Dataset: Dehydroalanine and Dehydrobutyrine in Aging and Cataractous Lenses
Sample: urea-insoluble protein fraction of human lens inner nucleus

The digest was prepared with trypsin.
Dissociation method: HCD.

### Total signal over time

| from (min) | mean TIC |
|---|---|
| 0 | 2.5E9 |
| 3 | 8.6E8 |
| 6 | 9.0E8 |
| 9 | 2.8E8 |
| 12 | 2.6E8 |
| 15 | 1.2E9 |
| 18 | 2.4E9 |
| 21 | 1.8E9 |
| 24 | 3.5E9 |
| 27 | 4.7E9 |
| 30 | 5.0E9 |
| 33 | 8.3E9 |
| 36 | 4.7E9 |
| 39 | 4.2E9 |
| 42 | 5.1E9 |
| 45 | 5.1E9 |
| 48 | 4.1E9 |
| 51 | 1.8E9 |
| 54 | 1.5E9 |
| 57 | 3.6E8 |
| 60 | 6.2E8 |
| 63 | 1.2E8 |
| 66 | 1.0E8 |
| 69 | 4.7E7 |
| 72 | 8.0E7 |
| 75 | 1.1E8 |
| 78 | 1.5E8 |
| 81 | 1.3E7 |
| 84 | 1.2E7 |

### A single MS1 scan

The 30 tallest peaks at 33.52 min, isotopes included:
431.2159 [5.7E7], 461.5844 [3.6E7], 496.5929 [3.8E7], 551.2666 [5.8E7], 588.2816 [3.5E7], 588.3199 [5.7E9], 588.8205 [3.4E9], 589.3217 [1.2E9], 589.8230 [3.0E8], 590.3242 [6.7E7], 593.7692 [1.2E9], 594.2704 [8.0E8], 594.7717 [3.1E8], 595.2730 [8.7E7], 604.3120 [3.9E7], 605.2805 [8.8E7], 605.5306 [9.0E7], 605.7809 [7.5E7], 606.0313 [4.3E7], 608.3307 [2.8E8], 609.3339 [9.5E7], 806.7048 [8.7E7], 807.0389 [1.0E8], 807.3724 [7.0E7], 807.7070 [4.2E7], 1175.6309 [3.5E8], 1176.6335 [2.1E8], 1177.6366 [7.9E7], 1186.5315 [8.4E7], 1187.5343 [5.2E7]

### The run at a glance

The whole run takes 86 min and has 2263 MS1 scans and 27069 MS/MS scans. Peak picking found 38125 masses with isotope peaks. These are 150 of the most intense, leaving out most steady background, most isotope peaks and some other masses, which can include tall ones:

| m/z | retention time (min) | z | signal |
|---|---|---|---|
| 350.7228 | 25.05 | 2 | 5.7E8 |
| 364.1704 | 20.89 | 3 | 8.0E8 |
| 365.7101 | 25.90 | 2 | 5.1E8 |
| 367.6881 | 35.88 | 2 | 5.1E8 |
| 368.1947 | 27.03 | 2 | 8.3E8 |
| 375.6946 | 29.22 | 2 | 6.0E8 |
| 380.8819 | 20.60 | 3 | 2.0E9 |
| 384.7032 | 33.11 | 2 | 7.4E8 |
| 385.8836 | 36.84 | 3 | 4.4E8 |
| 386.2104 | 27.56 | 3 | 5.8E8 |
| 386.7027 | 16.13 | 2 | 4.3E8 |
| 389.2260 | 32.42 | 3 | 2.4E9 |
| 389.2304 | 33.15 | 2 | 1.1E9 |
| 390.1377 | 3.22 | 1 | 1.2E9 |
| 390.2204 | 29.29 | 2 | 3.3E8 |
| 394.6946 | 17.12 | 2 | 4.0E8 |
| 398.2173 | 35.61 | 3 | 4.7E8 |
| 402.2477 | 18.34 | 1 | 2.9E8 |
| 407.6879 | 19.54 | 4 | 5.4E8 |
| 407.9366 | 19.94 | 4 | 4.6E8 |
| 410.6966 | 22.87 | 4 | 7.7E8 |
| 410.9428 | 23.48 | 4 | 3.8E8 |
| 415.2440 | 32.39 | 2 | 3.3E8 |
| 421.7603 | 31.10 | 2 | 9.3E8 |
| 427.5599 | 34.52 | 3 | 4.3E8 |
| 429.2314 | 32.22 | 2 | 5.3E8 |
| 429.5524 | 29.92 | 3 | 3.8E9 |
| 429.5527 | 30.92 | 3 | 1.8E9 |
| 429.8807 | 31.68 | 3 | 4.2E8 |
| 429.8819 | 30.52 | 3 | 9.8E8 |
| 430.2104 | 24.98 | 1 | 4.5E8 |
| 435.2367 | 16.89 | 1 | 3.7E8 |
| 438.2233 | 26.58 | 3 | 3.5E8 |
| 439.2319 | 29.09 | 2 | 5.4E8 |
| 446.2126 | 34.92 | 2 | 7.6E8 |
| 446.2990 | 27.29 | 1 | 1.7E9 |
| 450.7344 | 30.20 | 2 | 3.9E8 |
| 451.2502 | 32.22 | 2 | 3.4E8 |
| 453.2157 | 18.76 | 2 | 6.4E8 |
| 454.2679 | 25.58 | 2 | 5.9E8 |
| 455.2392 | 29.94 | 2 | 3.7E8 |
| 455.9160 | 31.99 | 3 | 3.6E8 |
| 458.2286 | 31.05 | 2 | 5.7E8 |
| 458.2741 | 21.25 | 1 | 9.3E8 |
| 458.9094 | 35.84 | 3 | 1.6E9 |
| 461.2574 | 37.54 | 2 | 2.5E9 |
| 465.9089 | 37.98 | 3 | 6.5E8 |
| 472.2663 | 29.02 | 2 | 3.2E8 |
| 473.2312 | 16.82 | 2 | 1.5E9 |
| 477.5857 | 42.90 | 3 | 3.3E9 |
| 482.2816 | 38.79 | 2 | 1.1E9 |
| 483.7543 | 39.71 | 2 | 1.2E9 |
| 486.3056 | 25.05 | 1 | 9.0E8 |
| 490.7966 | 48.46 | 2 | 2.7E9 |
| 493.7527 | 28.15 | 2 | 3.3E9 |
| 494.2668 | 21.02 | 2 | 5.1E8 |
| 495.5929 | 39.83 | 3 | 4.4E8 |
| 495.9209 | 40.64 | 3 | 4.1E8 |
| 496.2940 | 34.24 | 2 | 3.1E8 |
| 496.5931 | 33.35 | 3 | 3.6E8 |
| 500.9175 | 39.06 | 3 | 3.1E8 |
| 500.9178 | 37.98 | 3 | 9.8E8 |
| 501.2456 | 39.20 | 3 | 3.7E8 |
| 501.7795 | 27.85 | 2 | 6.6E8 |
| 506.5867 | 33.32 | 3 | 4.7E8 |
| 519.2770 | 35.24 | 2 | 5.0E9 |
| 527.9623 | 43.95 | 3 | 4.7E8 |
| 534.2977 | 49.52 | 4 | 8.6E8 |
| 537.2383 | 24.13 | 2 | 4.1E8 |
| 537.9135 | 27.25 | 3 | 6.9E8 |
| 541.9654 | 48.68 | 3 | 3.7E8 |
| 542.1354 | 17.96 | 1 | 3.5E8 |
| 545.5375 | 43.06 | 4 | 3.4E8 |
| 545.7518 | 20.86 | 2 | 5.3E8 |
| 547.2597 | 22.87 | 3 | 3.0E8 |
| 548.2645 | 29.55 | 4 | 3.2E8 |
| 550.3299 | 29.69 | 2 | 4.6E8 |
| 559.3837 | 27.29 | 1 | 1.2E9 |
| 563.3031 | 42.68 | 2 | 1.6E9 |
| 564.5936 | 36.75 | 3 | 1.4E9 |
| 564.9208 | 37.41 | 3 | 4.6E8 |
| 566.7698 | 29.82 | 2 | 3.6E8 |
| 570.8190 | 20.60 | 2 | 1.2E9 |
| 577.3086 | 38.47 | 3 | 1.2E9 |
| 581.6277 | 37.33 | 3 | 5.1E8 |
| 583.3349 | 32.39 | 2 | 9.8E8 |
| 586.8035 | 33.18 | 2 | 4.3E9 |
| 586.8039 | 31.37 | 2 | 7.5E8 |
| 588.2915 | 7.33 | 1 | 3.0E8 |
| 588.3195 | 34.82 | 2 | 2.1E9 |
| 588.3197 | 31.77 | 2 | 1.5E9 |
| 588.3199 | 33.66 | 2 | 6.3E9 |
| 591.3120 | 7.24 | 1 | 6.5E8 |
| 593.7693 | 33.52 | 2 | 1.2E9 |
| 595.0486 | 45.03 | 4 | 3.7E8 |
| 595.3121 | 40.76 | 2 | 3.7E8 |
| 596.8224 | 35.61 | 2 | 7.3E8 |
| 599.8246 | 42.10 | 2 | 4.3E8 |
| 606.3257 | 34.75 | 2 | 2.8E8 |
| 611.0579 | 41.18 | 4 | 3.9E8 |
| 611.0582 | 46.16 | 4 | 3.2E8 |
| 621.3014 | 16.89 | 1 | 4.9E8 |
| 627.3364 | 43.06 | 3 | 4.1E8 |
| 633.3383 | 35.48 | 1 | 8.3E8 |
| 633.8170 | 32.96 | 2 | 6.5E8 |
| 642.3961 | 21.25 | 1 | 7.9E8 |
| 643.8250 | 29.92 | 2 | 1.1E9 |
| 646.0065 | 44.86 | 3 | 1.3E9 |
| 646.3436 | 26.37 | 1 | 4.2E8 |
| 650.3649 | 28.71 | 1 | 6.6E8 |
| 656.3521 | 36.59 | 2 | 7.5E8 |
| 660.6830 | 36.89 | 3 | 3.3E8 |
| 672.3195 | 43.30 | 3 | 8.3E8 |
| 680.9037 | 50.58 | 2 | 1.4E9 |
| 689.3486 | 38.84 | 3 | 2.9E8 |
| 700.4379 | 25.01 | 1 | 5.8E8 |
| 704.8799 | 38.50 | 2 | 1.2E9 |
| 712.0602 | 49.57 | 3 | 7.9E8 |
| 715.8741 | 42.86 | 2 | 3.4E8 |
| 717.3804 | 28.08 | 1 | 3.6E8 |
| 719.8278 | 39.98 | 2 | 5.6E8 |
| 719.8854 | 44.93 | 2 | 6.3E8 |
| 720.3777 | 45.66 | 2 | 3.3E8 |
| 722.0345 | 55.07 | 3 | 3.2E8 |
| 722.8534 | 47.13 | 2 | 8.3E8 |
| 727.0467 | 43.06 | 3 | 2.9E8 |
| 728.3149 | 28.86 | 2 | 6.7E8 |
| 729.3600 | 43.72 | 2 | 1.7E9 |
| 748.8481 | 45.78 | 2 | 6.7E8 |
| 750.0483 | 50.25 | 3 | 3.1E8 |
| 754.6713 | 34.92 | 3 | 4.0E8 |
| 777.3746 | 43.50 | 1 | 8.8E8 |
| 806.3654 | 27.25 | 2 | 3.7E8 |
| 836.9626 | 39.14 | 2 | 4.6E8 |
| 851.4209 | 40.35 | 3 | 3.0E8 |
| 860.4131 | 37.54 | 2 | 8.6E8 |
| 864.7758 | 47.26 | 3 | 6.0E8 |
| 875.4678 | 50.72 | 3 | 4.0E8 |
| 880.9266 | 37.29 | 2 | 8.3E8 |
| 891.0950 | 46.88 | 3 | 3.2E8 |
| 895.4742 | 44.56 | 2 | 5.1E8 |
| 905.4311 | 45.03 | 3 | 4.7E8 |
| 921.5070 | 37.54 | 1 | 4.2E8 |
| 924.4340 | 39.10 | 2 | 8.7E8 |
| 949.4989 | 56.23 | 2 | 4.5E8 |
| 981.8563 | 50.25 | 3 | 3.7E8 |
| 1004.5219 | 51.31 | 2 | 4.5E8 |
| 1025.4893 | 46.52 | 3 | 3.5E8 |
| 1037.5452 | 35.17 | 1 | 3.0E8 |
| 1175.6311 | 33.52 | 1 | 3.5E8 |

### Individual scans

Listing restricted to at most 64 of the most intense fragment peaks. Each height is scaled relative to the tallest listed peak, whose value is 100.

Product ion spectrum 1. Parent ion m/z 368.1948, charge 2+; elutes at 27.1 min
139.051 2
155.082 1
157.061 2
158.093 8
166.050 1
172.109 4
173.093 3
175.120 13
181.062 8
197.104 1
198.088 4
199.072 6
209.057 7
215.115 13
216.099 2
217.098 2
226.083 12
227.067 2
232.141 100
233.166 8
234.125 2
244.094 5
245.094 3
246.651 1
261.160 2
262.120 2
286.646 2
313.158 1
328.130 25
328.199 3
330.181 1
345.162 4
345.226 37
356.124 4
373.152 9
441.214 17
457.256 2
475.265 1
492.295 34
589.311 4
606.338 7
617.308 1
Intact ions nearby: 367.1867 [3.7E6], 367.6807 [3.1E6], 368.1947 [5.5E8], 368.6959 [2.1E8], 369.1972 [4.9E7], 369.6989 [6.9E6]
Annotated peaks: y1 +R (175.120), y2 +G (232.141), y3 +I (345.226), y4 +F (492.295), y4++ (246.651), b3 +GAD (244.094), y1-NH3 (158.093), y2-NH3 (215.115), y3-NH3 (328.199), y4-NH3 (475.265), y5-H2O (589.311), b3-H2O (226.083), b4-H2O (373.152), a3 (216.099), int(FI-CO) (233.166), int(FI) (261.160)
Match: GADFIGR (0.95)
Source protein: Adhesion G protein-coupled receptor L2 (ADGRL2, O95490)

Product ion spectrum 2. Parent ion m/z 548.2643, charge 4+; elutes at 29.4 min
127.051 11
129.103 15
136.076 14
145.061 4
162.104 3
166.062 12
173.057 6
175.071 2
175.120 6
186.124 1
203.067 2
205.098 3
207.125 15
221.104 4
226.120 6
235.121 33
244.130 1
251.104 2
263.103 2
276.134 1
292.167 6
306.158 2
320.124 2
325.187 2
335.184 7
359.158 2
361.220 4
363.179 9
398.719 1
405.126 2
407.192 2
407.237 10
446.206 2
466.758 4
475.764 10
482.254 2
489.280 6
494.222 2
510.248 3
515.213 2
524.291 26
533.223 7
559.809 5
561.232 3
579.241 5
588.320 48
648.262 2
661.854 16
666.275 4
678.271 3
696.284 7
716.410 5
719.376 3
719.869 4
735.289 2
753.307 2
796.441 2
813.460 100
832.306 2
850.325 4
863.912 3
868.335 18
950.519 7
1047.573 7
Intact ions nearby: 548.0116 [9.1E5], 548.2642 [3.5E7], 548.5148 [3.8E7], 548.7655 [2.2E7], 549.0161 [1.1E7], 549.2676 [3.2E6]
Annotated peaks: y1 +R (175.120), y3 +SV (361.220), y4 +Q (489.280), y6 +QV (716.410), y7 +P (813.460), y7++ (407.237), y8 +H (950.519), y8++ (475.764), y9 +P (1047.573), y9++ (524.291), y10++ +A (559.809), y11++ +G (588.320), y12++ +F (661.854), y16++ (863.912), b2 +GD (173.057), b5 +YKD (579.241), b6 +S (666.275), b7 +S (753.307), b8 +D (868.335), y7-NH3 (796.441), y7-NH3++ (398.719), y8-H2O++ (466.758), b4-H2O (446.206), b5-H2O (561.232), b6-H2O (648.262), b8-H2O (850.325), a2 (145.061), int(SS) (175.071), int(DS) (203.067), int(FG) (205.098), int(PH-CO) (207.125), int(PQ) (226.120), int(PH) (235.121), int(KD) (244.130), int(DF) (263.103), int(FGA) (276.134), int(YK) (292.167), int(APH) (306.158), int(DFG) (320.124), int(PQV) (325.187), int(HPQ) (363.179), int(DSSD) (405.126), int(DYK) (407.192), immonium Y (136.076)
Match: GDYKDSSDFGAPHPQVQSVR (0.99)
Source protein: Beta-crystallin B2 (CRYBB2, P43320)

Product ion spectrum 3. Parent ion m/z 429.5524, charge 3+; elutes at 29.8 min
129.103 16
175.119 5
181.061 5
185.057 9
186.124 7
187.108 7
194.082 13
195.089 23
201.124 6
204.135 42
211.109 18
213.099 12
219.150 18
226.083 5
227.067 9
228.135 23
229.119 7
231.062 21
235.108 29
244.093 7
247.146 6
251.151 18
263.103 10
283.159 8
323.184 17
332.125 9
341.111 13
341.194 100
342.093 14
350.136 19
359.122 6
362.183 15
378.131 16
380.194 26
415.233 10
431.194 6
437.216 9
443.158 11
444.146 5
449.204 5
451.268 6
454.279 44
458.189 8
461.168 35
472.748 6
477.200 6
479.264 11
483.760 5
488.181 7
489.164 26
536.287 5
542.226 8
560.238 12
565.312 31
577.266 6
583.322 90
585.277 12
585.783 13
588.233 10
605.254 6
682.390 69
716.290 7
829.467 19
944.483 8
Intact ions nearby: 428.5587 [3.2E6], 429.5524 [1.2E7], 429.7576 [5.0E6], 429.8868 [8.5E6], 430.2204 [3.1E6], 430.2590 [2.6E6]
Annotated peaks: y2 +GK (204.135), y3 +H (341.194), y4 +I (454.279), y5 +E (583.322), y6 +V (682.390), y7 +F (829.467), y7++ (415.233), y8 +D (944.483), y8++ (472.748), b2 +VQ (228.135), b4 +DD (458.189), b5 +F (605.254), y1-H2O (129.103), y2-H2O (186.124), y2-NH3 (187.108), y3-H2O (323.184), y5-H2O (565.312), y5-H2O++ (283.159), y10-NH3++ (585.783), b2-NH3 (211.109), b5-NH3 (588.233), a5 (577.266), int(HG) (195.089), int(VE-CO) (201.124), int(FV-CO) (219.150), int(VE) (229.119), int(DD) (231.062), int(DF-CO) (235.108), int(QD) (244.093), int(FV) (247.146), int(IH) (251.151), int(DF) (263.103), int(QDD) (359.122), int(EIH-H2O) (362.183), int(DDF) (378.131), int(EIH) (380.194), int(EIHG) (437.216), int(DDFV) (477.200), int(VEIH) (479.264)
Match: VQDDFVEIHGK (0.99)
Source protein: Alpha-crystallin A chain (CRYAA, P02489)

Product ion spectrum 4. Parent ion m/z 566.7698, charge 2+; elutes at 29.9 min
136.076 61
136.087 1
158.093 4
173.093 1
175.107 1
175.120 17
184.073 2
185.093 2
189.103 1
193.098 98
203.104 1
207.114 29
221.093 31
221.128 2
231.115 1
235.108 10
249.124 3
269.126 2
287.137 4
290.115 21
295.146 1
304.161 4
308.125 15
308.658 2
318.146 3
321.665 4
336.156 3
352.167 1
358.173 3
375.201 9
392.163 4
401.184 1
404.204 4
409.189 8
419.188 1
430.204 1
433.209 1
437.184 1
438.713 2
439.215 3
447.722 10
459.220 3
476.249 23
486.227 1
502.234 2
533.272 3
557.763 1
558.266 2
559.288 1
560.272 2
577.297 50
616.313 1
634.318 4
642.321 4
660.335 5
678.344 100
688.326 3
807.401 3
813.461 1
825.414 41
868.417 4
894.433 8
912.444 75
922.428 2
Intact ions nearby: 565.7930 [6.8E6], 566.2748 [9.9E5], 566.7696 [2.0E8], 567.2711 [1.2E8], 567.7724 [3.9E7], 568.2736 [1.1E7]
Annotated peaks: y1 +R (175.120), y2 +E (304.161), y3 +A (375.201), y4 +T (476.249), y5 +T (577.297), y6 +T (678.344), y7 +F (825.414), y8 +S (912.444), b2 +GY (221.093), b3 +S (308.125), y1-NH3 (158.093), y2-NH3 (287.137), y3-NH3 (358.173), y4-NH3 (459.220), y5-H2O (559.288), y5-NH3 (560.272), y6-H2O (660.335), y7-H2O (807.401), y7-H2O++ (404.204), y8-H2O (894.433), y8-H2O++ (447.722), b3-H2O (290.115), b4-H2O (437.184), a2 (193.098), precursor-H2O++ (557.763), int(TA) (173.093), int(TT-CO) (175.107), int(TT-H2O) (185.093), int(TT) (203.104), int(SF-CO) (207.114), int(FT-CO) (221.128), int(FT-H2O) (231.115), int(SF) (235.108), int(FT) (249.124), int(SFT-H2O) (318.146), int(SFT) (336.156), immonium Y (136.076)
Match: GYSFTTTAER (0.99)
Source protein: Actin, cytoplasmic 2 (ACTG1, P63261) (or a close relative)

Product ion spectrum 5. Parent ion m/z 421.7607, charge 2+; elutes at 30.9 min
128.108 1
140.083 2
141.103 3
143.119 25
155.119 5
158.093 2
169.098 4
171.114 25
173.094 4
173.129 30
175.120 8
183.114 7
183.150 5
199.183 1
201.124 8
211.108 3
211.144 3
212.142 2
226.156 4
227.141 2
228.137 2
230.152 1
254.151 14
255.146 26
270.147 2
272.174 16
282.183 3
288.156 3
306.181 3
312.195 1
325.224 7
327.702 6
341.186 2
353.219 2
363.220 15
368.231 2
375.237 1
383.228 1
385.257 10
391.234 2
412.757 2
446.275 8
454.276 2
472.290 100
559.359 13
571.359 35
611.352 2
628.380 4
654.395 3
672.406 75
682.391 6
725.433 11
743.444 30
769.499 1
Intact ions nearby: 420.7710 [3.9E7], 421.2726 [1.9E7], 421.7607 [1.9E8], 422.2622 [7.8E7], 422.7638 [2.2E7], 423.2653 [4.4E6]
Annotated peaks: y1 +R (175.120), y2 +P (272.174), y3 +L (385.257), y4 +S (472.290), y5 +V (571.359), y6 +T (672.406), y7 +A (743.444), b2 +VA (171.114), y1-NH3 (158.093), y2-NH3 (255.146), y3-NH3 (368.231), y4-H2O (454.276), y4-NH3++ (228.137), y6-H2O (654.395), y6-H2O++ (327.702), y7-H2O (725.433), y7-H2O++ (363.220), b3-H2O (254.151), b4-H2O (353.219), a2 (143.119), precursor-H2O++ (412.757), int(AT) (173.094), int(TV-CO) (173.129), int(TV-H2O) (183.114), int(LP-CO) (183.150), int(TV) (201.124), int(LP) (211.144), int(TVS-H2O) (270.147), int(TVS) (288.156)
Match: VATVSLPR (0.99)
Source protein: Trypsin (P00761, Sus scrofa), a common contaminant

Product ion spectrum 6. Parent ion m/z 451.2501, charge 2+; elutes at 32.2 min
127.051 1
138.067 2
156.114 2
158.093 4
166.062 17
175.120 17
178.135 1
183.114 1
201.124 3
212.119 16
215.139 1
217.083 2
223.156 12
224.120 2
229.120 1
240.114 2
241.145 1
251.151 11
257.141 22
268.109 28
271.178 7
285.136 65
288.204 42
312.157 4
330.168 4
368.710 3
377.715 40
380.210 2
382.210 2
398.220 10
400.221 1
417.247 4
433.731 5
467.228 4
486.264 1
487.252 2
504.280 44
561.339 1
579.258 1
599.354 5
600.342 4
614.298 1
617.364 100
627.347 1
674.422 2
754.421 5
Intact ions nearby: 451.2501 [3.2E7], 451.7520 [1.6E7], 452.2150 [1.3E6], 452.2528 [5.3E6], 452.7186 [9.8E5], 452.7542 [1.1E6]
Annotated peaks: y1 +R (175.120), y2 +I (288.204), y3 +E (417.247), y4 +S (504.280), y5 +L (617.364), y6 +H (754.421), y6++ (377.715), b2 +FH (285.136), b3 +L (398.220), b5 +SE (614.298), y1-NH3 (158.093), y2-NH3 (271.178), y3-NH3 (400.221), y4-H2O (486.264), y4-NH3 (487.252), y5-H2O (599.354), y5-NH3 (600.342), y6-H2O++ (368.710), b3-H2O (380.210), a2 (257.141), int(LS-H2O) (183.114), int(LS) (201.124), int(SE) (217.083), int(HL-CO) (223.156), int(HL) (251.151), int(LSE-H2O) (312.157), int(LSE) (330.168), int(HLSE) (467.228)
Match: FHLSEIR (0.99)
Source protein: Gamma-crystallin C (CRYGC, P07315)

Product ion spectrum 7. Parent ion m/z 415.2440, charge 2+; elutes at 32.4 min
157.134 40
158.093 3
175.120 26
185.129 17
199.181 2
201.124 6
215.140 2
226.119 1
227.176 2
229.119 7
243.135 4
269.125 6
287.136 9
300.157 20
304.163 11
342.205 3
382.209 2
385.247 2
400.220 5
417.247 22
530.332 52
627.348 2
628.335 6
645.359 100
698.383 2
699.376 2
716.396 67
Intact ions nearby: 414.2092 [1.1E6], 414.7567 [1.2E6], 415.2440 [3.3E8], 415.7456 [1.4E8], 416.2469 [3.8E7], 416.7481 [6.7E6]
Annotated peaks: y1 +R (175.120), y2 +E (304.163), y3 +I (417.247), y4 +L (530.332), y5 +D (645.359), y6 +A (716.396), b2 +LA (185.129), b3 +D (300.157), y1-NH3 (158.093), y2-NH3 (287.136), y3-NH3 (400.220), y5-H2O (627.348), y5-NH3 (628.335), y6-H2O (698.383), y6-NH3 (699.376), a2 (157.134), int(LI-CO) (199.181), int(DL-CO) (201.124), int(IE-CO) (215.140), int(LI) (227.176), int(DL) (229.119), int(IE) (243.135), int(DLI) (342.205)
Match: LADLIER (0.99)
Source protein: Aldehyde dehydrogenase 1A1 (ALDH1A1, P00352) (or a close relative)

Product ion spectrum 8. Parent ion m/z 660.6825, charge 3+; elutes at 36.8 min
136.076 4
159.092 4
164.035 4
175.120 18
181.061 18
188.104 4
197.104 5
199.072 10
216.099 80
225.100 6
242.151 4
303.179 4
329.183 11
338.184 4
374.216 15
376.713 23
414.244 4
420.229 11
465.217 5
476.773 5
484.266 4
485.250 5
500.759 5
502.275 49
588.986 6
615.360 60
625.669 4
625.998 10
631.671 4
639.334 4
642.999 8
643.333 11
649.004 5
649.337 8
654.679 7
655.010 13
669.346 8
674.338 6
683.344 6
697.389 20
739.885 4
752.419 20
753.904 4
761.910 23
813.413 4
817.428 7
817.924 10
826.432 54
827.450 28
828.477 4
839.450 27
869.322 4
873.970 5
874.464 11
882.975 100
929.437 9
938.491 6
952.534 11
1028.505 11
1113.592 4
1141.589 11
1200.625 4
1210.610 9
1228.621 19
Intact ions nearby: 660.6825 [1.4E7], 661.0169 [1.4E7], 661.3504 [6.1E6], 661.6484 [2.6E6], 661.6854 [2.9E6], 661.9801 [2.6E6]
Annotated peaks: y1 +R (175.120), y2 +Q (303.179), y3 +A (374.216), y4 +Q (502.275), y5 +L (615.360), y6 +H (752.419), y6++ (376.713), y7 +S (839.450), y7++ (420.229), y8 +L (952.534), y8++ (476.773), y12++ (697.389), y13++ +E (761.910), y14++ +E (826.432), y15++ +L (882.975), y15+++ (588.986), y16+++ +Q (631.671), b2 +SQ (216.099), b3 +L (329.183), b8 (929.437), b8++ (465.217), b9 +V (1028.505), b10 +L (1141.589), b11 +S (1228.621), b12++ +H (683.344), b13++ +L (739.885), y4-H2O (484.266), y4-NH3 (485.250), y14-H2O++ (817.428), y14-NH3++ (817.924), y15-H2O++ (873.970), y15-NH3++ (874.464), y16-NH3++ (938.491), b2-NH3 (199.072), b11-H2O (1210.610), b12-H2O++ (674.338), a2 (188.104), a10 (1113.592), a11 (1200.625), precursor-H2O+++ (654.679), precursor-NH3+++ (655.010), int(SH-CO) (197.104), int(SH) (225.100), int(QL) (242.151), int(LSH) (338.184)
Match: SQLEEGREVLSHLQAQR (0.99)
Source protein: Filensin (BFSP1, Q12934)

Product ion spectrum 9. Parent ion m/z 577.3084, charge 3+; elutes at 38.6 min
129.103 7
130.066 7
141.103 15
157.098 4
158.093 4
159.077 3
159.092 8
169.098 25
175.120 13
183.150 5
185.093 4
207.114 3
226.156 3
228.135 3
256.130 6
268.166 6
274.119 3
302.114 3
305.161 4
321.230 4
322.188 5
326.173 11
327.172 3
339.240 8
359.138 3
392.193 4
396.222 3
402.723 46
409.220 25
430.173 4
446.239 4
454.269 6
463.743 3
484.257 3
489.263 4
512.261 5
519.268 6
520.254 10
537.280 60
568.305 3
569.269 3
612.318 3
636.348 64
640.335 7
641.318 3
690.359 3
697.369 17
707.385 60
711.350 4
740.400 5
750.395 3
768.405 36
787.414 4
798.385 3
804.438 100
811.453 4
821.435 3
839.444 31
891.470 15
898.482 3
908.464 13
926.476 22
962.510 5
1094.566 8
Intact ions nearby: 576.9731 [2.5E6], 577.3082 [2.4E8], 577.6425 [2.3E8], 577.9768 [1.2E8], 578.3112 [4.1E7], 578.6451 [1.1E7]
Annotated peaks: y1 +R (175.120), y2 +F (322.188), y3 +S (409.220), y4 +Q (537.280), y5 +V (636.348), y6 +A (707.385), y7 +P (804.438), y7++ (402.723), y8 +S (891.470), y8++ (446.239), y9 +A (962.510), b2 +KP (226.156), b3 +I (339.240), b4 +D (454.269), b6 +WG (697.369), b7 +A (768.405), b8 +A (839.444), b9 +S (926.476), b9++ (463.743), b11 +PA (1094.566), y1-NH3 (158.093), y2-NH3 (305.161), y3-NH3 (392.193), y4-H2O (519.268), y4-NH3 (520.254), y6-NH3 (690.359), y7-NH3 (787.414), b3-H2O (321.230), b7-H2O (750.395), b8-H2O (821.435), b9-H2O (908.464), a8 (811.453), a9 (898.482), int(PA-CO) (141.103), int(SP-CO) (157.098), int(AS) (159.077), int(PA) (169.098), int(SP) (185.093), int(VQ) (228.135), int(ASP) (256.130), int(PAV) (268.166), int(DW-CO) (274.119), int(DW) (302.114), int(PID) (326.173), int(DWG) (359.138), int(PAVQ) (396.222), int(DWGA) (430.173), int(PIDWG) (569.269), immonium W (159.092)
Match: KPIDWGAASPAVQSFR (0.99)
Source protein: Gamma-crystallin S (CRYGS, P22914)

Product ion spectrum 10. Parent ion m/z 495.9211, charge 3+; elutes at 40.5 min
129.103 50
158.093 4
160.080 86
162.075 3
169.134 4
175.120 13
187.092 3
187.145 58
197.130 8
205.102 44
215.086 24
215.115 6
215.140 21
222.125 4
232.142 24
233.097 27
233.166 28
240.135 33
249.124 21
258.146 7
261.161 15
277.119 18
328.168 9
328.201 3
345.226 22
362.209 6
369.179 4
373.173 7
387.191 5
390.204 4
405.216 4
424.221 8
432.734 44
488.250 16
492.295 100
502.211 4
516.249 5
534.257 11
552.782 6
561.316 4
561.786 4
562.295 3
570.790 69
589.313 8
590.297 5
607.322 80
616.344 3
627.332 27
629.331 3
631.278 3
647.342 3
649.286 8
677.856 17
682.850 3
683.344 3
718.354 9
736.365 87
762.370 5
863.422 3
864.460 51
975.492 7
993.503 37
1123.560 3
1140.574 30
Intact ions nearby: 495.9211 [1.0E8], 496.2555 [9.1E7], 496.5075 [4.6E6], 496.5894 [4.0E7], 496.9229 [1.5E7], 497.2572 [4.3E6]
Annotated peaks: y1 +R (175.120), y2 +G (232.142), y3 +I (345.226), y4 +F (492.295), y5 +N(deam) (607.322), y6 +E (736.365), y7 +K (864.460), y7++ (432.734), y8 +E (993.503), y9 +F (1140.574), y9++ (570.790), y10++ +I (627.332), y11++ +T (677.856), b2 +MT (233.097), y1-NH3 (158.093), y2-NH3 (215.115), y3-NH3 (328.201), y5-NH3 (590.297), y6-H2O (718.354), y7-NH3++ (424.221), y8-H2O (975.492), y8-H2O++ (488.250), y9-H2O++ (561.786), b2-H2O (215.086), b3-H2O (328.168), a2 (205.102), int(TI-CO) (187.145), int(TI-H2O) (197.130), int(TI) (215.140), int(IF-CO) (233.166), int(EK-H2O) (240.135), int(FE-CO) (249.124), int(EK) (258.146), int(IF) (261.161), int(FE) (277.119), int(TIF) (362.209), int(EKE-H2O) (369.179), int(KEN(deam)) (373.173), int(EKE) (387.191), int(IFE) (390.204), int(FEK) (405.216), int(FEKE) (534.257)
Match: MTIFEKEN(deam)FIGR (0.99)
Source protein: Beta-crystallin A3 (CRYBA1, P05813)

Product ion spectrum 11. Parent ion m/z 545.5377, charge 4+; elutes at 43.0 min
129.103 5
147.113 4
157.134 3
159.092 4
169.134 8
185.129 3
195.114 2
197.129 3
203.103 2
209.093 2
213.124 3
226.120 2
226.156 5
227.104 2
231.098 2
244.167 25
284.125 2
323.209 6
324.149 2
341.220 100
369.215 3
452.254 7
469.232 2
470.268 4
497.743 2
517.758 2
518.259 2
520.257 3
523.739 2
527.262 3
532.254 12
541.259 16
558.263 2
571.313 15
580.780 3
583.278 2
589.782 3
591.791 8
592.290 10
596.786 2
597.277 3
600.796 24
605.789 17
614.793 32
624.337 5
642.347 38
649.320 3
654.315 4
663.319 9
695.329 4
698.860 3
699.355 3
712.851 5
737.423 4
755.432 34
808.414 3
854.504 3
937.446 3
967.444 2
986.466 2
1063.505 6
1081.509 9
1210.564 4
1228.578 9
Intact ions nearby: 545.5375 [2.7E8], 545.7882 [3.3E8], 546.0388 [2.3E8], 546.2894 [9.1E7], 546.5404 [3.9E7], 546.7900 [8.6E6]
Annotated peaks: y1 +K (147.113), y2 +P (244.167), y3 +P (341.220), y4 +E (470.268), y5 +T (571.313), y6 +A (642.347), y7 +L (755.432), y8 +V (854.504), b4 (558.263), b5 +H (695.329), b6 +L (808.414), b7++ +E (469.232), b8++ +G (497.743), b9 +S (1081.509), b9++ (541.259), b10 +F (1228.578), b10++ (614.793), b11++ +P (663.319), b12++ +V (712.851), y1-H2O (129.103), y2-H2O (226.156), y3-H2O (323.209), y4-H2O (452.254), y6-H2O (624.337), y7-H2O (737.423), y7-H2O++ (369.215), b2-H2O (226.120), b2-NH3 (227.104), b9-H2O (1063.505), b9-H2O++ (532.254), b10-H2O (1210.564), b10-H2O++ (605.789), b11-H2O++ (654.315), int(LA-CO) (157.134), int(PV-CO) (169.134), int(LA) (185.129), int(PP) (195.114), int(PV) (197.129), int(TE-CO) (203.103), int(TE) (231.098), int(WH) (324.149), immonium W (159.092)
Match: DKQWHLEGSFPVLATEPPK (0.99)
Source protein: Beta-crystallin B1 (CRYBB1, P53674)

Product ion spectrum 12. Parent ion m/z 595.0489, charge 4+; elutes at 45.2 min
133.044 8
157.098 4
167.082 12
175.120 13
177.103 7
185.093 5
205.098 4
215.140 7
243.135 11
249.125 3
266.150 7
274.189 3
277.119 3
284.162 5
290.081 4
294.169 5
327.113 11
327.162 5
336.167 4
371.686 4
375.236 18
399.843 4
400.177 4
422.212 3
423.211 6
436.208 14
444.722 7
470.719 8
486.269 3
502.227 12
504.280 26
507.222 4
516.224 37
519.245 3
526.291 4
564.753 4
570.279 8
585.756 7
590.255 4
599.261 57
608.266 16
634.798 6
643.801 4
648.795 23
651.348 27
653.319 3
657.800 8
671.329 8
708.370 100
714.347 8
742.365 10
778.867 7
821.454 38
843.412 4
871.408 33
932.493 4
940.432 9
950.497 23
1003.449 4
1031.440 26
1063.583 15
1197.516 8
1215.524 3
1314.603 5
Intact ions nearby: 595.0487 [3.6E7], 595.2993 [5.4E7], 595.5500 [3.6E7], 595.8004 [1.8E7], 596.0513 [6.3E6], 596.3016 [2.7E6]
Annotated peaks: y1 +R (175.120), y2 +V (274.189), y3 +T (375.236), y4 +E (504.280), y5 +F (651.348), y6 +G (708.370), y7 +L (821.454), y8 +E (950.497), y9 +L (1063.583), b2 +RH (294.169), b3 +E (423.211), b4 +F (570.279), b5 +T (671.329), b5++ (336.167), b6 +A (742.365), b6++ (371.686), b7 +E (871.408), b7++ (436.208), b8 +C(cam) (1031.440), b8++ (516.224), b9++ +P (564.753), b10 +S (1215.524), b10++ (608.266), b11 +V (1314.603), b11++ (657.800), b12++ +L (714.347), b13++ +E (778.867), y4-H2O (486.269), y8-H2O (932.493), b5-H2O (653.319), b5-H2O++ (327.162), b8-H2O++ (507.222), b10-H2O (1197.516), b10-H2O++ (599.261), b11-H2O++ (648.795), a7 (843.412), a8 (1003.449), int(PS-CO) (157.098), int(PS-H2O) (167.082), int(GF-CO) (177.103), int(PS) (185.093), int(GF) (205.098), int(LE-CO) (215.140), int(LE) (243.135), int(FT) (249.125), int(PSV-H2O) (266.150), int(EF) (277.119), int(PSV) (284.162), int(EC(cam)) (290.081), int(PSVLE) (526.291), immonium C(cam) (133.044)
Match: RHEFTAEC(cam)PSVLELGFETVR (0.99)
Source protein: Beta-crystallin A4 (CRYBA4, P53673)

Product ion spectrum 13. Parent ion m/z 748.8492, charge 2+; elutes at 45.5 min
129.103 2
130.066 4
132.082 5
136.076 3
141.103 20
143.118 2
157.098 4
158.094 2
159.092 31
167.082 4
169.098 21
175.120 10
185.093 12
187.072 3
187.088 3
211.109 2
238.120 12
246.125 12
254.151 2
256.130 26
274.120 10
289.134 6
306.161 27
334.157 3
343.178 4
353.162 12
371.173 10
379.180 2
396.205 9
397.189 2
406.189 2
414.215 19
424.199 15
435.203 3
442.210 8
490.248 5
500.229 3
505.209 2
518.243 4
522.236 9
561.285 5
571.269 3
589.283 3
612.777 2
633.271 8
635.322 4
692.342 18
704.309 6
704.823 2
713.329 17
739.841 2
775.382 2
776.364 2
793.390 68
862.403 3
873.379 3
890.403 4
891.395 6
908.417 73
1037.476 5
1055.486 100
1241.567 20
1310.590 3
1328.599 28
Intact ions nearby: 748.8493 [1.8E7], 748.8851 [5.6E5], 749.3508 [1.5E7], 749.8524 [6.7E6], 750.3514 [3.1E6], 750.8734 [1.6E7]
Annotated peaks: y1 +R (175.120), y2 +M (306.161), y3 +E (435.203), y4 +S (522.236), y5 +L (635.322), y6 +G (692.342), y7 +T (793.390), y8 +D (908.417), y9 +F (1055.486), y10 +W (1241.567), y11 +S (1328.599), y12++ +P (713.329), b2 +AP (169.098), b3 +S (256.130), b4 +W (442.210), b5 +F (589.283), b6 +D (704.309), y1-NH3 (158.094), y2-NH3 (289.134), y4-NH3 (505.209), y7-H2O (775.382), y7-NH3 (776.364), y8-H2O (890.403), y8-NH3 (891.395), y9-H2O (1037.476), y10-NH3++ (612.777), y11-H2O (1310.590), y12-NH3++ (704.823), b3-H2O (238.120), b4-H2O (424.199), b5-H2O (571.269), a2 (141.103), a4 (414.215), a5 (561.285), precursor-H2O++ (739.841), int(PS-CO) (157.098), int(PS-H2O) (167.082), int(PS) (185.093), int(SW-CO) (246.125), int(SW) (274.120), int(WF) (334.157), int(PSW-H2O) (353.162), int(PSW) (371.173), int(PSWF) (518.243), int(PSWFD) (633.271), immonium W (159.092)
Match: APSWFDTGLSEMR (0.99)
Source protein: Alpha-crystallin B chain (CRYAB, P02511)

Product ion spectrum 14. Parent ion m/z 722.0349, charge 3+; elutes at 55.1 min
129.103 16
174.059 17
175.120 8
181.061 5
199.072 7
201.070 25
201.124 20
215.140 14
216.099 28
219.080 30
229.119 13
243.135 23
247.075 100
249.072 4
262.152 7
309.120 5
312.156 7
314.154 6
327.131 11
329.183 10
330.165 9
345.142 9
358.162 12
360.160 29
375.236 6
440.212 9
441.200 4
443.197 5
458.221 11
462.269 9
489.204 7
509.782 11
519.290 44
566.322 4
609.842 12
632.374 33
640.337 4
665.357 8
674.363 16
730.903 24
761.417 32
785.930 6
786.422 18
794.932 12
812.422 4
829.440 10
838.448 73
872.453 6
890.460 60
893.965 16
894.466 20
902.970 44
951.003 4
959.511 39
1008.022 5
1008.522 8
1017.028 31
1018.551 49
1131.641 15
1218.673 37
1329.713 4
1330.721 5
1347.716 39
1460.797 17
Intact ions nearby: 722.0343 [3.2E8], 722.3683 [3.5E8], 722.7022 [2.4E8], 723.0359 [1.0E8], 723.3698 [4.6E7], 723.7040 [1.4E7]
Annotated peaks: y1 +R (175.120), y2 +S (262.152), y3 +L (375.236), y4 +S (462.269), y5 +G (519.290), y6 +L (632.374), y7 +E (761.417), y8 +E (890.460), y9 +K (1018.551), y9++ (509.782), y10 +L (1131.641), y10++ (566.322), y11 +S (1218.673), y11++ (609.842), y12 +E (1347.716), y12++ (674.363), y13 +I (1460.797), y13++ (730.903), y14++ +Q (794.932), y15++ +S (838.448), y16++ +E (902.970), y17++ +L (959.511), y18++ +D (1017.028), b2 +MD (247.075), b3 +L (360.160), b4 +E (489.204), y8-H2O (872.453), y12-H2O (1329.713), y12-H2O++ (665.357), y14-H2O++ (785.930), y14-NH3++ (786.422), y15-H2O++ (829.440), y16-H2O++ (893.965), y16-NH3++ (894.466), y17-NH3++ (951.003), y18-H2O++ (1008.022), y18-NH3++ (1008.522), a2 (219.080), int(SL) (201.124), int(LE-CO) (215.140), int(SQ) (216.099), int(DL) (229.119), int(LE) (243.135), int(LES-H2O) (312.156), int(ESQ-H2O) (327.131), int(SQI) (329.183), int(LES) (330.165), int(ESQ) (345.142), int(DLE) (358.162), y12-H2O 13C (1330.721)
Match: MDLESQIESLKEELGSLSR (0.99)
Source protein: Phakinin (BFSP2, Q13515)

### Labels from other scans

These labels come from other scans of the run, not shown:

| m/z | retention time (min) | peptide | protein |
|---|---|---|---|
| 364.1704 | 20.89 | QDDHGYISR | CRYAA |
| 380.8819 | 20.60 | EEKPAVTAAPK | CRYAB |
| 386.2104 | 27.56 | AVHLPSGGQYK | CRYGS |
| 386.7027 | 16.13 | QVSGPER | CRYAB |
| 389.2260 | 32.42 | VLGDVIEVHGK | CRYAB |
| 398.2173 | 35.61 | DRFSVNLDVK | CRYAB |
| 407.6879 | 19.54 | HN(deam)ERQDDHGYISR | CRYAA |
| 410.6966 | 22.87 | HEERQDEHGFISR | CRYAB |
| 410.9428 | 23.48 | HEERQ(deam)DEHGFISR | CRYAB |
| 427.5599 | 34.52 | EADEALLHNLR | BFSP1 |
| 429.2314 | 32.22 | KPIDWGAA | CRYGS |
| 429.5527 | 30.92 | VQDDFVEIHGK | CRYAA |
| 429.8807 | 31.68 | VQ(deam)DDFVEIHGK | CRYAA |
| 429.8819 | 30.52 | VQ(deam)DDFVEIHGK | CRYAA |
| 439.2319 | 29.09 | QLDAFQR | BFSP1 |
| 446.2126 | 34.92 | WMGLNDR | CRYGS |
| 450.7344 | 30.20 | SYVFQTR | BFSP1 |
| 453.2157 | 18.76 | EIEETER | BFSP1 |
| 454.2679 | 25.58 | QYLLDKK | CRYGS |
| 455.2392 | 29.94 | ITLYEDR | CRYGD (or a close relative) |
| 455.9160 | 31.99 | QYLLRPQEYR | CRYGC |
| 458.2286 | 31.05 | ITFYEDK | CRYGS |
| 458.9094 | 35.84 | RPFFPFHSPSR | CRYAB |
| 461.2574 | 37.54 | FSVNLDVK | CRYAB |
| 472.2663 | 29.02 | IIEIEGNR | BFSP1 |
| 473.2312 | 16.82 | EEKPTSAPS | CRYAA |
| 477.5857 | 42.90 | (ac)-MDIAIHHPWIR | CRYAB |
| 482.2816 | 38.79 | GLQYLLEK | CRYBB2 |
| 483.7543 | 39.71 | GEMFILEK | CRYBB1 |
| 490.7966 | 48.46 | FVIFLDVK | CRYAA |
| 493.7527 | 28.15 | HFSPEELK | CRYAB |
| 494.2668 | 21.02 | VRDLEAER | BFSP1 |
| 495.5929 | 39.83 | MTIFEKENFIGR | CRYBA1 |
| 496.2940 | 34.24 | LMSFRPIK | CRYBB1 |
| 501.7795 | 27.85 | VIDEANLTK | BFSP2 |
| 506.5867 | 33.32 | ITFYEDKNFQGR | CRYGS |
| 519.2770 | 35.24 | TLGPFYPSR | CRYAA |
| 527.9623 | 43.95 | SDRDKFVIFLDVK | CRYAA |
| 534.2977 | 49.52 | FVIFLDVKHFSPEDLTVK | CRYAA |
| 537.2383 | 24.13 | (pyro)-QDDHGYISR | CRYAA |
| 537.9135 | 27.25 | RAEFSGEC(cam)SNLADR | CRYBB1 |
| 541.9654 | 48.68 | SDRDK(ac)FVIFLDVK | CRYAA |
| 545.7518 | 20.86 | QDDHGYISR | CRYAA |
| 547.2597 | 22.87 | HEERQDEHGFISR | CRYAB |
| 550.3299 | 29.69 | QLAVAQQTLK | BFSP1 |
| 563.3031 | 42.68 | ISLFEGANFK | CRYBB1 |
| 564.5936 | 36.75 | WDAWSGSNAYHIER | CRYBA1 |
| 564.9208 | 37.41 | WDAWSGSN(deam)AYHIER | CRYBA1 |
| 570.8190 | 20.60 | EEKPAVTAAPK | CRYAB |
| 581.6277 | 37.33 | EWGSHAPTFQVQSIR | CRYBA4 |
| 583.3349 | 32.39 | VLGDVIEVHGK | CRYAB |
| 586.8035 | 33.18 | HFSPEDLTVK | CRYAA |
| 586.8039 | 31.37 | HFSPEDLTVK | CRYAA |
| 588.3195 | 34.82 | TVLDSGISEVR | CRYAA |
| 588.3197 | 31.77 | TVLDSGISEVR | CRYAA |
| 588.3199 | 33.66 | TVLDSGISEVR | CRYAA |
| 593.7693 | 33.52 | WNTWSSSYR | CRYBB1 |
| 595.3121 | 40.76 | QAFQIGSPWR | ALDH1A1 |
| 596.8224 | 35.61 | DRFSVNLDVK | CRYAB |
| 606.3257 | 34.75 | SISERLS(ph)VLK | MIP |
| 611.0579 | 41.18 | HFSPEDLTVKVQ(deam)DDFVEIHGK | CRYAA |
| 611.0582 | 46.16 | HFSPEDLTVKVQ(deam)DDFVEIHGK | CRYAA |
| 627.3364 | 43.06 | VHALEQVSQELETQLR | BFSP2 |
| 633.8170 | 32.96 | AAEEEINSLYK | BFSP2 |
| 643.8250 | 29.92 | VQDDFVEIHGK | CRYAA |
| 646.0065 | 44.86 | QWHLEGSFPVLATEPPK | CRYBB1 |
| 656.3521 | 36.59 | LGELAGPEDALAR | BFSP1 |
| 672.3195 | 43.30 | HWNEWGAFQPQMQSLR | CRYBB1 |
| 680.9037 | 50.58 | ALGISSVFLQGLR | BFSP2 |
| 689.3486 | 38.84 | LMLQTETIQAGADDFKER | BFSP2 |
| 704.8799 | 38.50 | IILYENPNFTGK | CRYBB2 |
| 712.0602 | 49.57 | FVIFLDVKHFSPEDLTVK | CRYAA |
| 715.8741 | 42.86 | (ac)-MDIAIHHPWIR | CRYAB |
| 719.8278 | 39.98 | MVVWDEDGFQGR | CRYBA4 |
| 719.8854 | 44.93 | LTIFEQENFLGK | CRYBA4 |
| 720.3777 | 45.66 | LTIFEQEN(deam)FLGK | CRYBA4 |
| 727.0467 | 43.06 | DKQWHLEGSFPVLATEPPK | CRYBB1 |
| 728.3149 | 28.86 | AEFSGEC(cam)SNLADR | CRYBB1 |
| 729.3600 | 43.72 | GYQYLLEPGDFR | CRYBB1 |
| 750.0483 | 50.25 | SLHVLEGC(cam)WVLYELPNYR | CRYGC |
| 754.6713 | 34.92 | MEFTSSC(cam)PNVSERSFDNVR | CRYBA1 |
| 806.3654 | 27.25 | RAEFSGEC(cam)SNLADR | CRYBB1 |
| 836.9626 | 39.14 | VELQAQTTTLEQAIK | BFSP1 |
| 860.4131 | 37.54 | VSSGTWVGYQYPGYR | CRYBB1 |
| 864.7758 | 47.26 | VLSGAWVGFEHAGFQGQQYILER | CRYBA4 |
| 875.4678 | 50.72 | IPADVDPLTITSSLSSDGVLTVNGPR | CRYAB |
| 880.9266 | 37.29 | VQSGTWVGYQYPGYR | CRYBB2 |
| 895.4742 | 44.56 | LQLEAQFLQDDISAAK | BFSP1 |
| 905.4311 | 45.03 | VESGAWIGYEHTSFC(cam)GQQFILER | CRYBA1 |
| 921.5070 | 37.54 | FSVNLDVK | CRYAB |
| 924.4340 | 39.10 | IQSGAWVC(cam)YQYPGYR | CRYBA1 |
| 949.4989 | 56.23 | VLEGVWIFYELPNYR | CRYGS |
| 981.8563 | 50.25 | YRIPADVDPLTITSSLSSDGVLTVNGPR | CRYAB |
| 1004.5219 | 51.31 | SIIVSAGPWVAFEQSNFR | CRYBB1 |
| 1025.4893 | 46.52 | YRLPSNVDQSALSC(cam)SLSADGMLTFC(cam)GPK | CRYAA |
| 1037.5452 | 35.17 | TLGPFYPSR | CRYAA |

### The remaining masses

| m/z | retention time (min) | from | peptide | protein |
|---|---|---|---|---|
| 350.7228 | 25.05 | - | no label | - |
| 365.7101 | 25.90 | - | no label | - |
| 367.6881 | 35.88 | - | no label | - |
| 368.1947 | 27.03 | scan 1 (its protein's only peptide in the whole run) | GADFIGR | ADGRL2 (rests on one peptide) |
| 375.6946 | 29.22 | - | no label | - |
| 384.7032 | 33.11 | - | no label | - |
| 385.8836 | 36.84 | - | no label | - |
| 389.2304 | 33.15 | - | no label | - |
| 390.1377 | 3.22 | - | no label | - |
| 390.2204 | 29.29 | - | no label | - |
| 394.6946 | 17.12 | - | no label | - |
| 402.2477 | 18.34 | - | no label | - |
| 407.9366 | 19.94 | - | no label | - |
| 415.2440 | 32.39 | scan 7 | LADLIER | ALDH1A1 (or a close relative) |
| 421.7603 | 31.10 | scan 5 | VATVSLPR | Trypsin (P00761) of Sus scrofa, a contaminant |
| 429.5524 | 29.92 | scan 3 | VQDDFVEIHGK | CRYAA |
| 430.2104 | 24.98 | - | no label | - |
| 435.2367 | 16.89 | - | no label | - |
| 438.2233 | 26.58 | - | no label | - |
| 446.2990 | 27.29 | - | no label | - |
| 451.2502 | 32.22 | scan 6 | FHLSEIR | CRYGC |
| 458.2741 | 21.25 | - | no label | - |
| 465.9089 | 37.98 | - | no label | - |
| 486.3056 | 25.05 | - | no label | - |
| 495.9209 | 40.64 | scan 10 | MTIFEKEN(deam)FIGR | CRYBA1 |
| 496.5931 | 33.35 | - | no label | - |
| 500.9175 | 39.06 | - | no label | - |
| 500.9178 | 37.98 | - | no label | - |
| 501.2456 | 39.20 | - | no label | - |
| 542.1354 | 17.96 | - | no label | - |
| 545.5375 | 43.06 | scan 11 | DKQWHLEGSFPVLATEPPK | CRYBB1 |
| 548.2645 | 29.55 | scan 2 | GDYKDSSDFGAPHPQVQSVR | CRYBB2 |
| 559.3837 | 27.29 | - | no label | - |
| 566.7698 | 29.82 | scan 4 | GYSFTTTAER | ACTG1 (or a close relative) |
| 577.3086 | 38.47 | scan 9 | KPIDWGAASPAVQSFR | CRYGS |
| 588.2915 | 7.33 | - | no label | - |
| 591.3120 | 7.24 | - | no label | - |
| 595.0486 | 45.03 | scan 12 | RHEFTAEC(cam)PSVLELGFETVR | CRYBA4 |
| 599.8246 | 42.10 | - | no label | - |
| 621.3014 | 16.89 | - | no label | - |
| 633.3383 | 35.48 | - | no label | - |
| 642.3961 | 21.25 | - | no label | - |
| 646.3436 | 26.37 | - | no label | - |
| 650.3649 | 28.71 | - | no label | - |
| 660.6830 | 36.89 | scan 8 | SQLEEGREVLSHLQAQR | BFSP1 |
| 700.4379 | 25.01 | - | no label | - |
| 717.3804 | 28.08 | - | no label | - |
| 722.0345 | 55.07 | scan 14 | MDLESQIESLKEELGSLSR | BFSP2 |
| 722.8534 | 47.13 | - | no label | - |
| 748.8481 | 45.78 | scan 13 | APSWFDTGLSEMR | CRYAB |
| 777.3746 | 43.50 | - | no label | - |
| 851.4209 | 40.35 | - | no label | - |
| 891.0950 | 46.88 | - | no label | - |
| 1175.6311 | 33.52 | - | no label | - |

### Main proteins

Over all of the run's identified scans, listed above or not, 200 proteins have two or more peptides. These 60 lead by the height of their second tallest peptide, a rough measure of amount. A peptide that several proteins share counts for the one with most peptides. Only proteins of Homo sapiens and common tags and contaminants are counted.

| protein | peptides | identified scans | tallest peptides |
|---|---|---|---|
| Alpha-crystallin A chain (CRYAA, P02489) | 103 | 1326 | 6.3E9 5.0E9 4.3E9 |
| Alpha-crystallin B chain (CRYAB, P02511) | 100 | 1238 | 3.3E9 3.3E9 2.5E9 |
| Beta-crystallin B1 (CRYBB1, P53674) | 59 | 450 | 2.6E9 1.7E9 1.6E9 |
| Phakinin (BFSP2, Q13515) | 63 | 353 | 1.5E9 1.4E9 6.6E8 |
| Beta-crystallin A3 (CRYBA1, P05813) | 36 | 284 | 1.4E9 1.4E9 1.1E9 |
| Beta-crystallin B2 (CRYBB2, P43320) | 42 | 229 | 1.2E9 1.1E9 8.3E8 |
| Gamma-crystallin S (CRYGS, P22914) | 44 | 271 | 1.2E9 7.6E8 5.9E8 |
| Filensin (BFSP1, Q12934) | 75 | 458 | 7.5E8 6.4E8 5.4E8 |
| Beta-crystallin A4 (CRYBA4, P53673) | 29 | 194 | 6.3E8 6.0E8 5.6E8 |
| Gamma-crystallin C (CRYGC, P07315) | 19 | 86 | 3.6E8 3.4E8 3.1E8 |
| Aldehyde dehydrogenase 1A1 (ALDH1A1, P00352) | 48 | 192 | 3.7E8 3.3E8 2.5E8 |
| Lens fiber major intrinsic protein (MIP, P30301) | 8 | 81 | 3.0E8 2.8E8 9.9E7 |
| Actin, cytoplasmic 2 (ACTG1, P63261) (or a close relative) | 29 | 89 | 3.6E8 2.7E8 2.3E8 |
| Gamma-crystallin D (CRYGD, P07320) | 20 | 88 | 3.7E8 2.5E8 2.2E8 |
| Lens fiber membrane intrinsic protein (LIM2, P55344) | 5 | 20 | 1.5E8 1.5E8 1.7E7 |
| Ras-related C3 botulinum toxin substrate 1 (RAC1, P63000) | 11 | 31 | 1.4E8 1.2E8 6.7E7 |
| Gap junction alpha-3 protein (GJA3, Q9Y6H8) | 14 | 37 | 1.4E8 1.0E8 7.0E7 |
| Carbonyl reductase [NADPH] 1 (CBR1, P16152) | 18 | 48 | 1.0E8 6.8E7 6.1E7 |
| Sorbitol dehydrogenase (SORD, Q00796) | 23 | 70 | 7.0E7 6.0E7 5.9E7 |
| Fructose-bisphosphate aldolase A (ALDOA, P04075) | 22 | 44 | 9.7E7 5.7E7 4.4E7 |
| Carbonic anhydrase 14 (CA14, Q9ULX7) | 8 | 18 | 6.6E7 5.5E7 3.4E7 |
| Lengsin (LGSN, Q5TDP6) | 7 | 18 | 8.2E7 5.5E7 4.0E7 |
| Beta-crystallin B3 (CRYBB3, P26998) | 9 | 23 | 6.6E7 5.4E7 4.3E7 |
| Glyceraldehyde-3-phosphate dehydrogenase (GAPDH, P04406) | 24 | 93 | 7.5E7 5.2E7 5.0E7 |
| Lactase-like protein (LCTL, Q6UWM7) | 20 | 52 | 5.8E7 4.9E7 3.9E7 |
| Phosphoglycerate kinase 1 (PGK1, P00558) | 19 | 52 | 6.9E7 4.9E7 4.7E7 |
| Glutathione synthetase (GSS, P48637) | 28 | 66 | 8.2E7 4.2E7 3.7E7 |
| Caveolin-1 (CAV1, Q03135) | 5 | 15 | 4.1E7 4.0E7 2.6E7 |
| Brain acid soluble protein 1 (BASP1, P80723) | 19 | 70 | 5.9E7 3.8E7 1.5E7 |
| Gap junction alpha-8 protein (GJA8, P48165) | 10 | 19 | 5.2E7 3.7E7 2.1E7 |
| Keratin, type II cytoskeletal 1 (KRT1, P04264), a common contaminant | 25 | 40 | 4.4E7 3.6E7 3.2E7 |
| Heat shock protein beta-1 (HSPB1, P04792) | 3 | 22 | 4.4E7 3.2E7 4.6E6 |
| Gamma-crystallin B (CRYGB, P07316) | 6 | 13 | 5.1E7 3.2E7 9.0E6 |
| 14-3-3 protein epsilon (YWHAE, P62258) | 13 | 18 | 4.1E7 3.0E7 1.6E7 |
| Alpha-enolase (ENO1, P06733) | 14 | 32 | 3.5E7 2.7E7 1.7E7 |
| Ubiquitin carboxyl-terminal hydrolase isozyme L1 (UCHL1, P09936) | 8 | 26 | 4.0E7 2.7E7 2.4E7 |
| Spectrin alpha chain, non-erythrocytic 1 (SPTAN1, Q13813) | 65 | 93 | 2.9E7 2.6E7 2.6E7 |
| Tubulin alpha-1A chain (TUBA1A, Q71U36) (or a close relative) | 13 | 31 | 4.0E7 2.5E7 2.4E7 |
| L-lactate dehydrogenase A chain (LDHA, P00338) | 10 | 24 | 2.9E7 2.5E7 2.3E7 |
| Fatty acid-binding protein 5 (FABP5, Q01469) | 10 | 15 | 3.7E7 2.3E7 2.2E7 |
| E3 ubiquitin-protein ligase HUWE1 (HUWE1, Q7Z6Z7) | 2 | 3 | 3.1E7 2.3E7 |
| Coactosin-like protein (COTL1, Q14019) | 13 | 30 | 2.3E7 2.2E7 1.7E7 |
| Spectrin beta chain, non-erythrocytic 1 (SPTBN1, Q01082) | 52 | 79 | 3.3E7 2.0E7 2.0E7 |
| Heat shock protein HSP 90-alpha (HSP90AA1, P07900) | 11 | 16 | 2.5E7 2.0E7 1.4E7 |
| Carbonic anhydrase 4 (CA4, P22748) | 7 | 12 | 4.5E7 2.0E7 1.6E7 |
| Rab GDP dissociation inhibitor beta (GDI2, P50395) | 11 | 33 | 4.8E7 1.8E7 1.2E7 |
| Transforming protein RhoA (RHOA, P61586) | 13 | 19 | 3.1E7 1.8E7 1.5E7 |
| Radixin (RDX, P35241) | 10 | 17 | 2.2E7 1.8E7 1.4E7 |
| Glycogen phosphorylase, brain form (PYGB, P11216) | 19 | 28 | 1.9E7 1.7E7 1.4E7 |
| Pyruvate kinase PKM (PKM, P14618) | 28 | 45 | 2.0E7 1.6E7 1.4E7 |
| Tumor necrosis factor receptor type 1-associated DEATH domain protein (TRADD, Q15628) | 4 | 5 | 1.8E7 1.6E7 6.5E6 |
| NADP-dependent malic enzyme (ME1, P48163) | 17 | 29 | 3.3E7 1.5E7 1.2E7 |
| Aldo-keto reductase family 1 member B1 (AKR1B1, P15121) | 13 | 22 | 2.4E7 1.5E7 1.5E7 |
| Keratin, type I cytoskeletal 9 (KRT9, P35527), a common contaminant | 15 | 21 | 2.9E7 1.5E7 1.3E7 |
| Parkinson disease protein 7 (PARK7, Q99497) | 11 | 19 | 2.1E7 1.5E7 1.2E7 |
| Galectin-1 (LGALS1, P09382) | 9 | 13 | 2.1E7 1.5E7 1.4E7 |
| 4-hydroxyphenylpyruvate dioxygenase (HPD, P32754) | 10 | 10 | 1.7E7 1.5E7 7.9E6 |
| Protein-L-isoaspartate(D-aspartate) O-methyltransferase (PCMT1, P22061) | 7 | 9 | 1.7E7 1.5E7 8.4E6 |
| Beta-crystallin A2 (CRYBA2, P53672) | 2 | 5 | 2.4E7 1.5E7 |
| Protein 4.1 (EPB41, P11171) | 14 | 26 | 1.8E7 1.4E7 1.4E7 |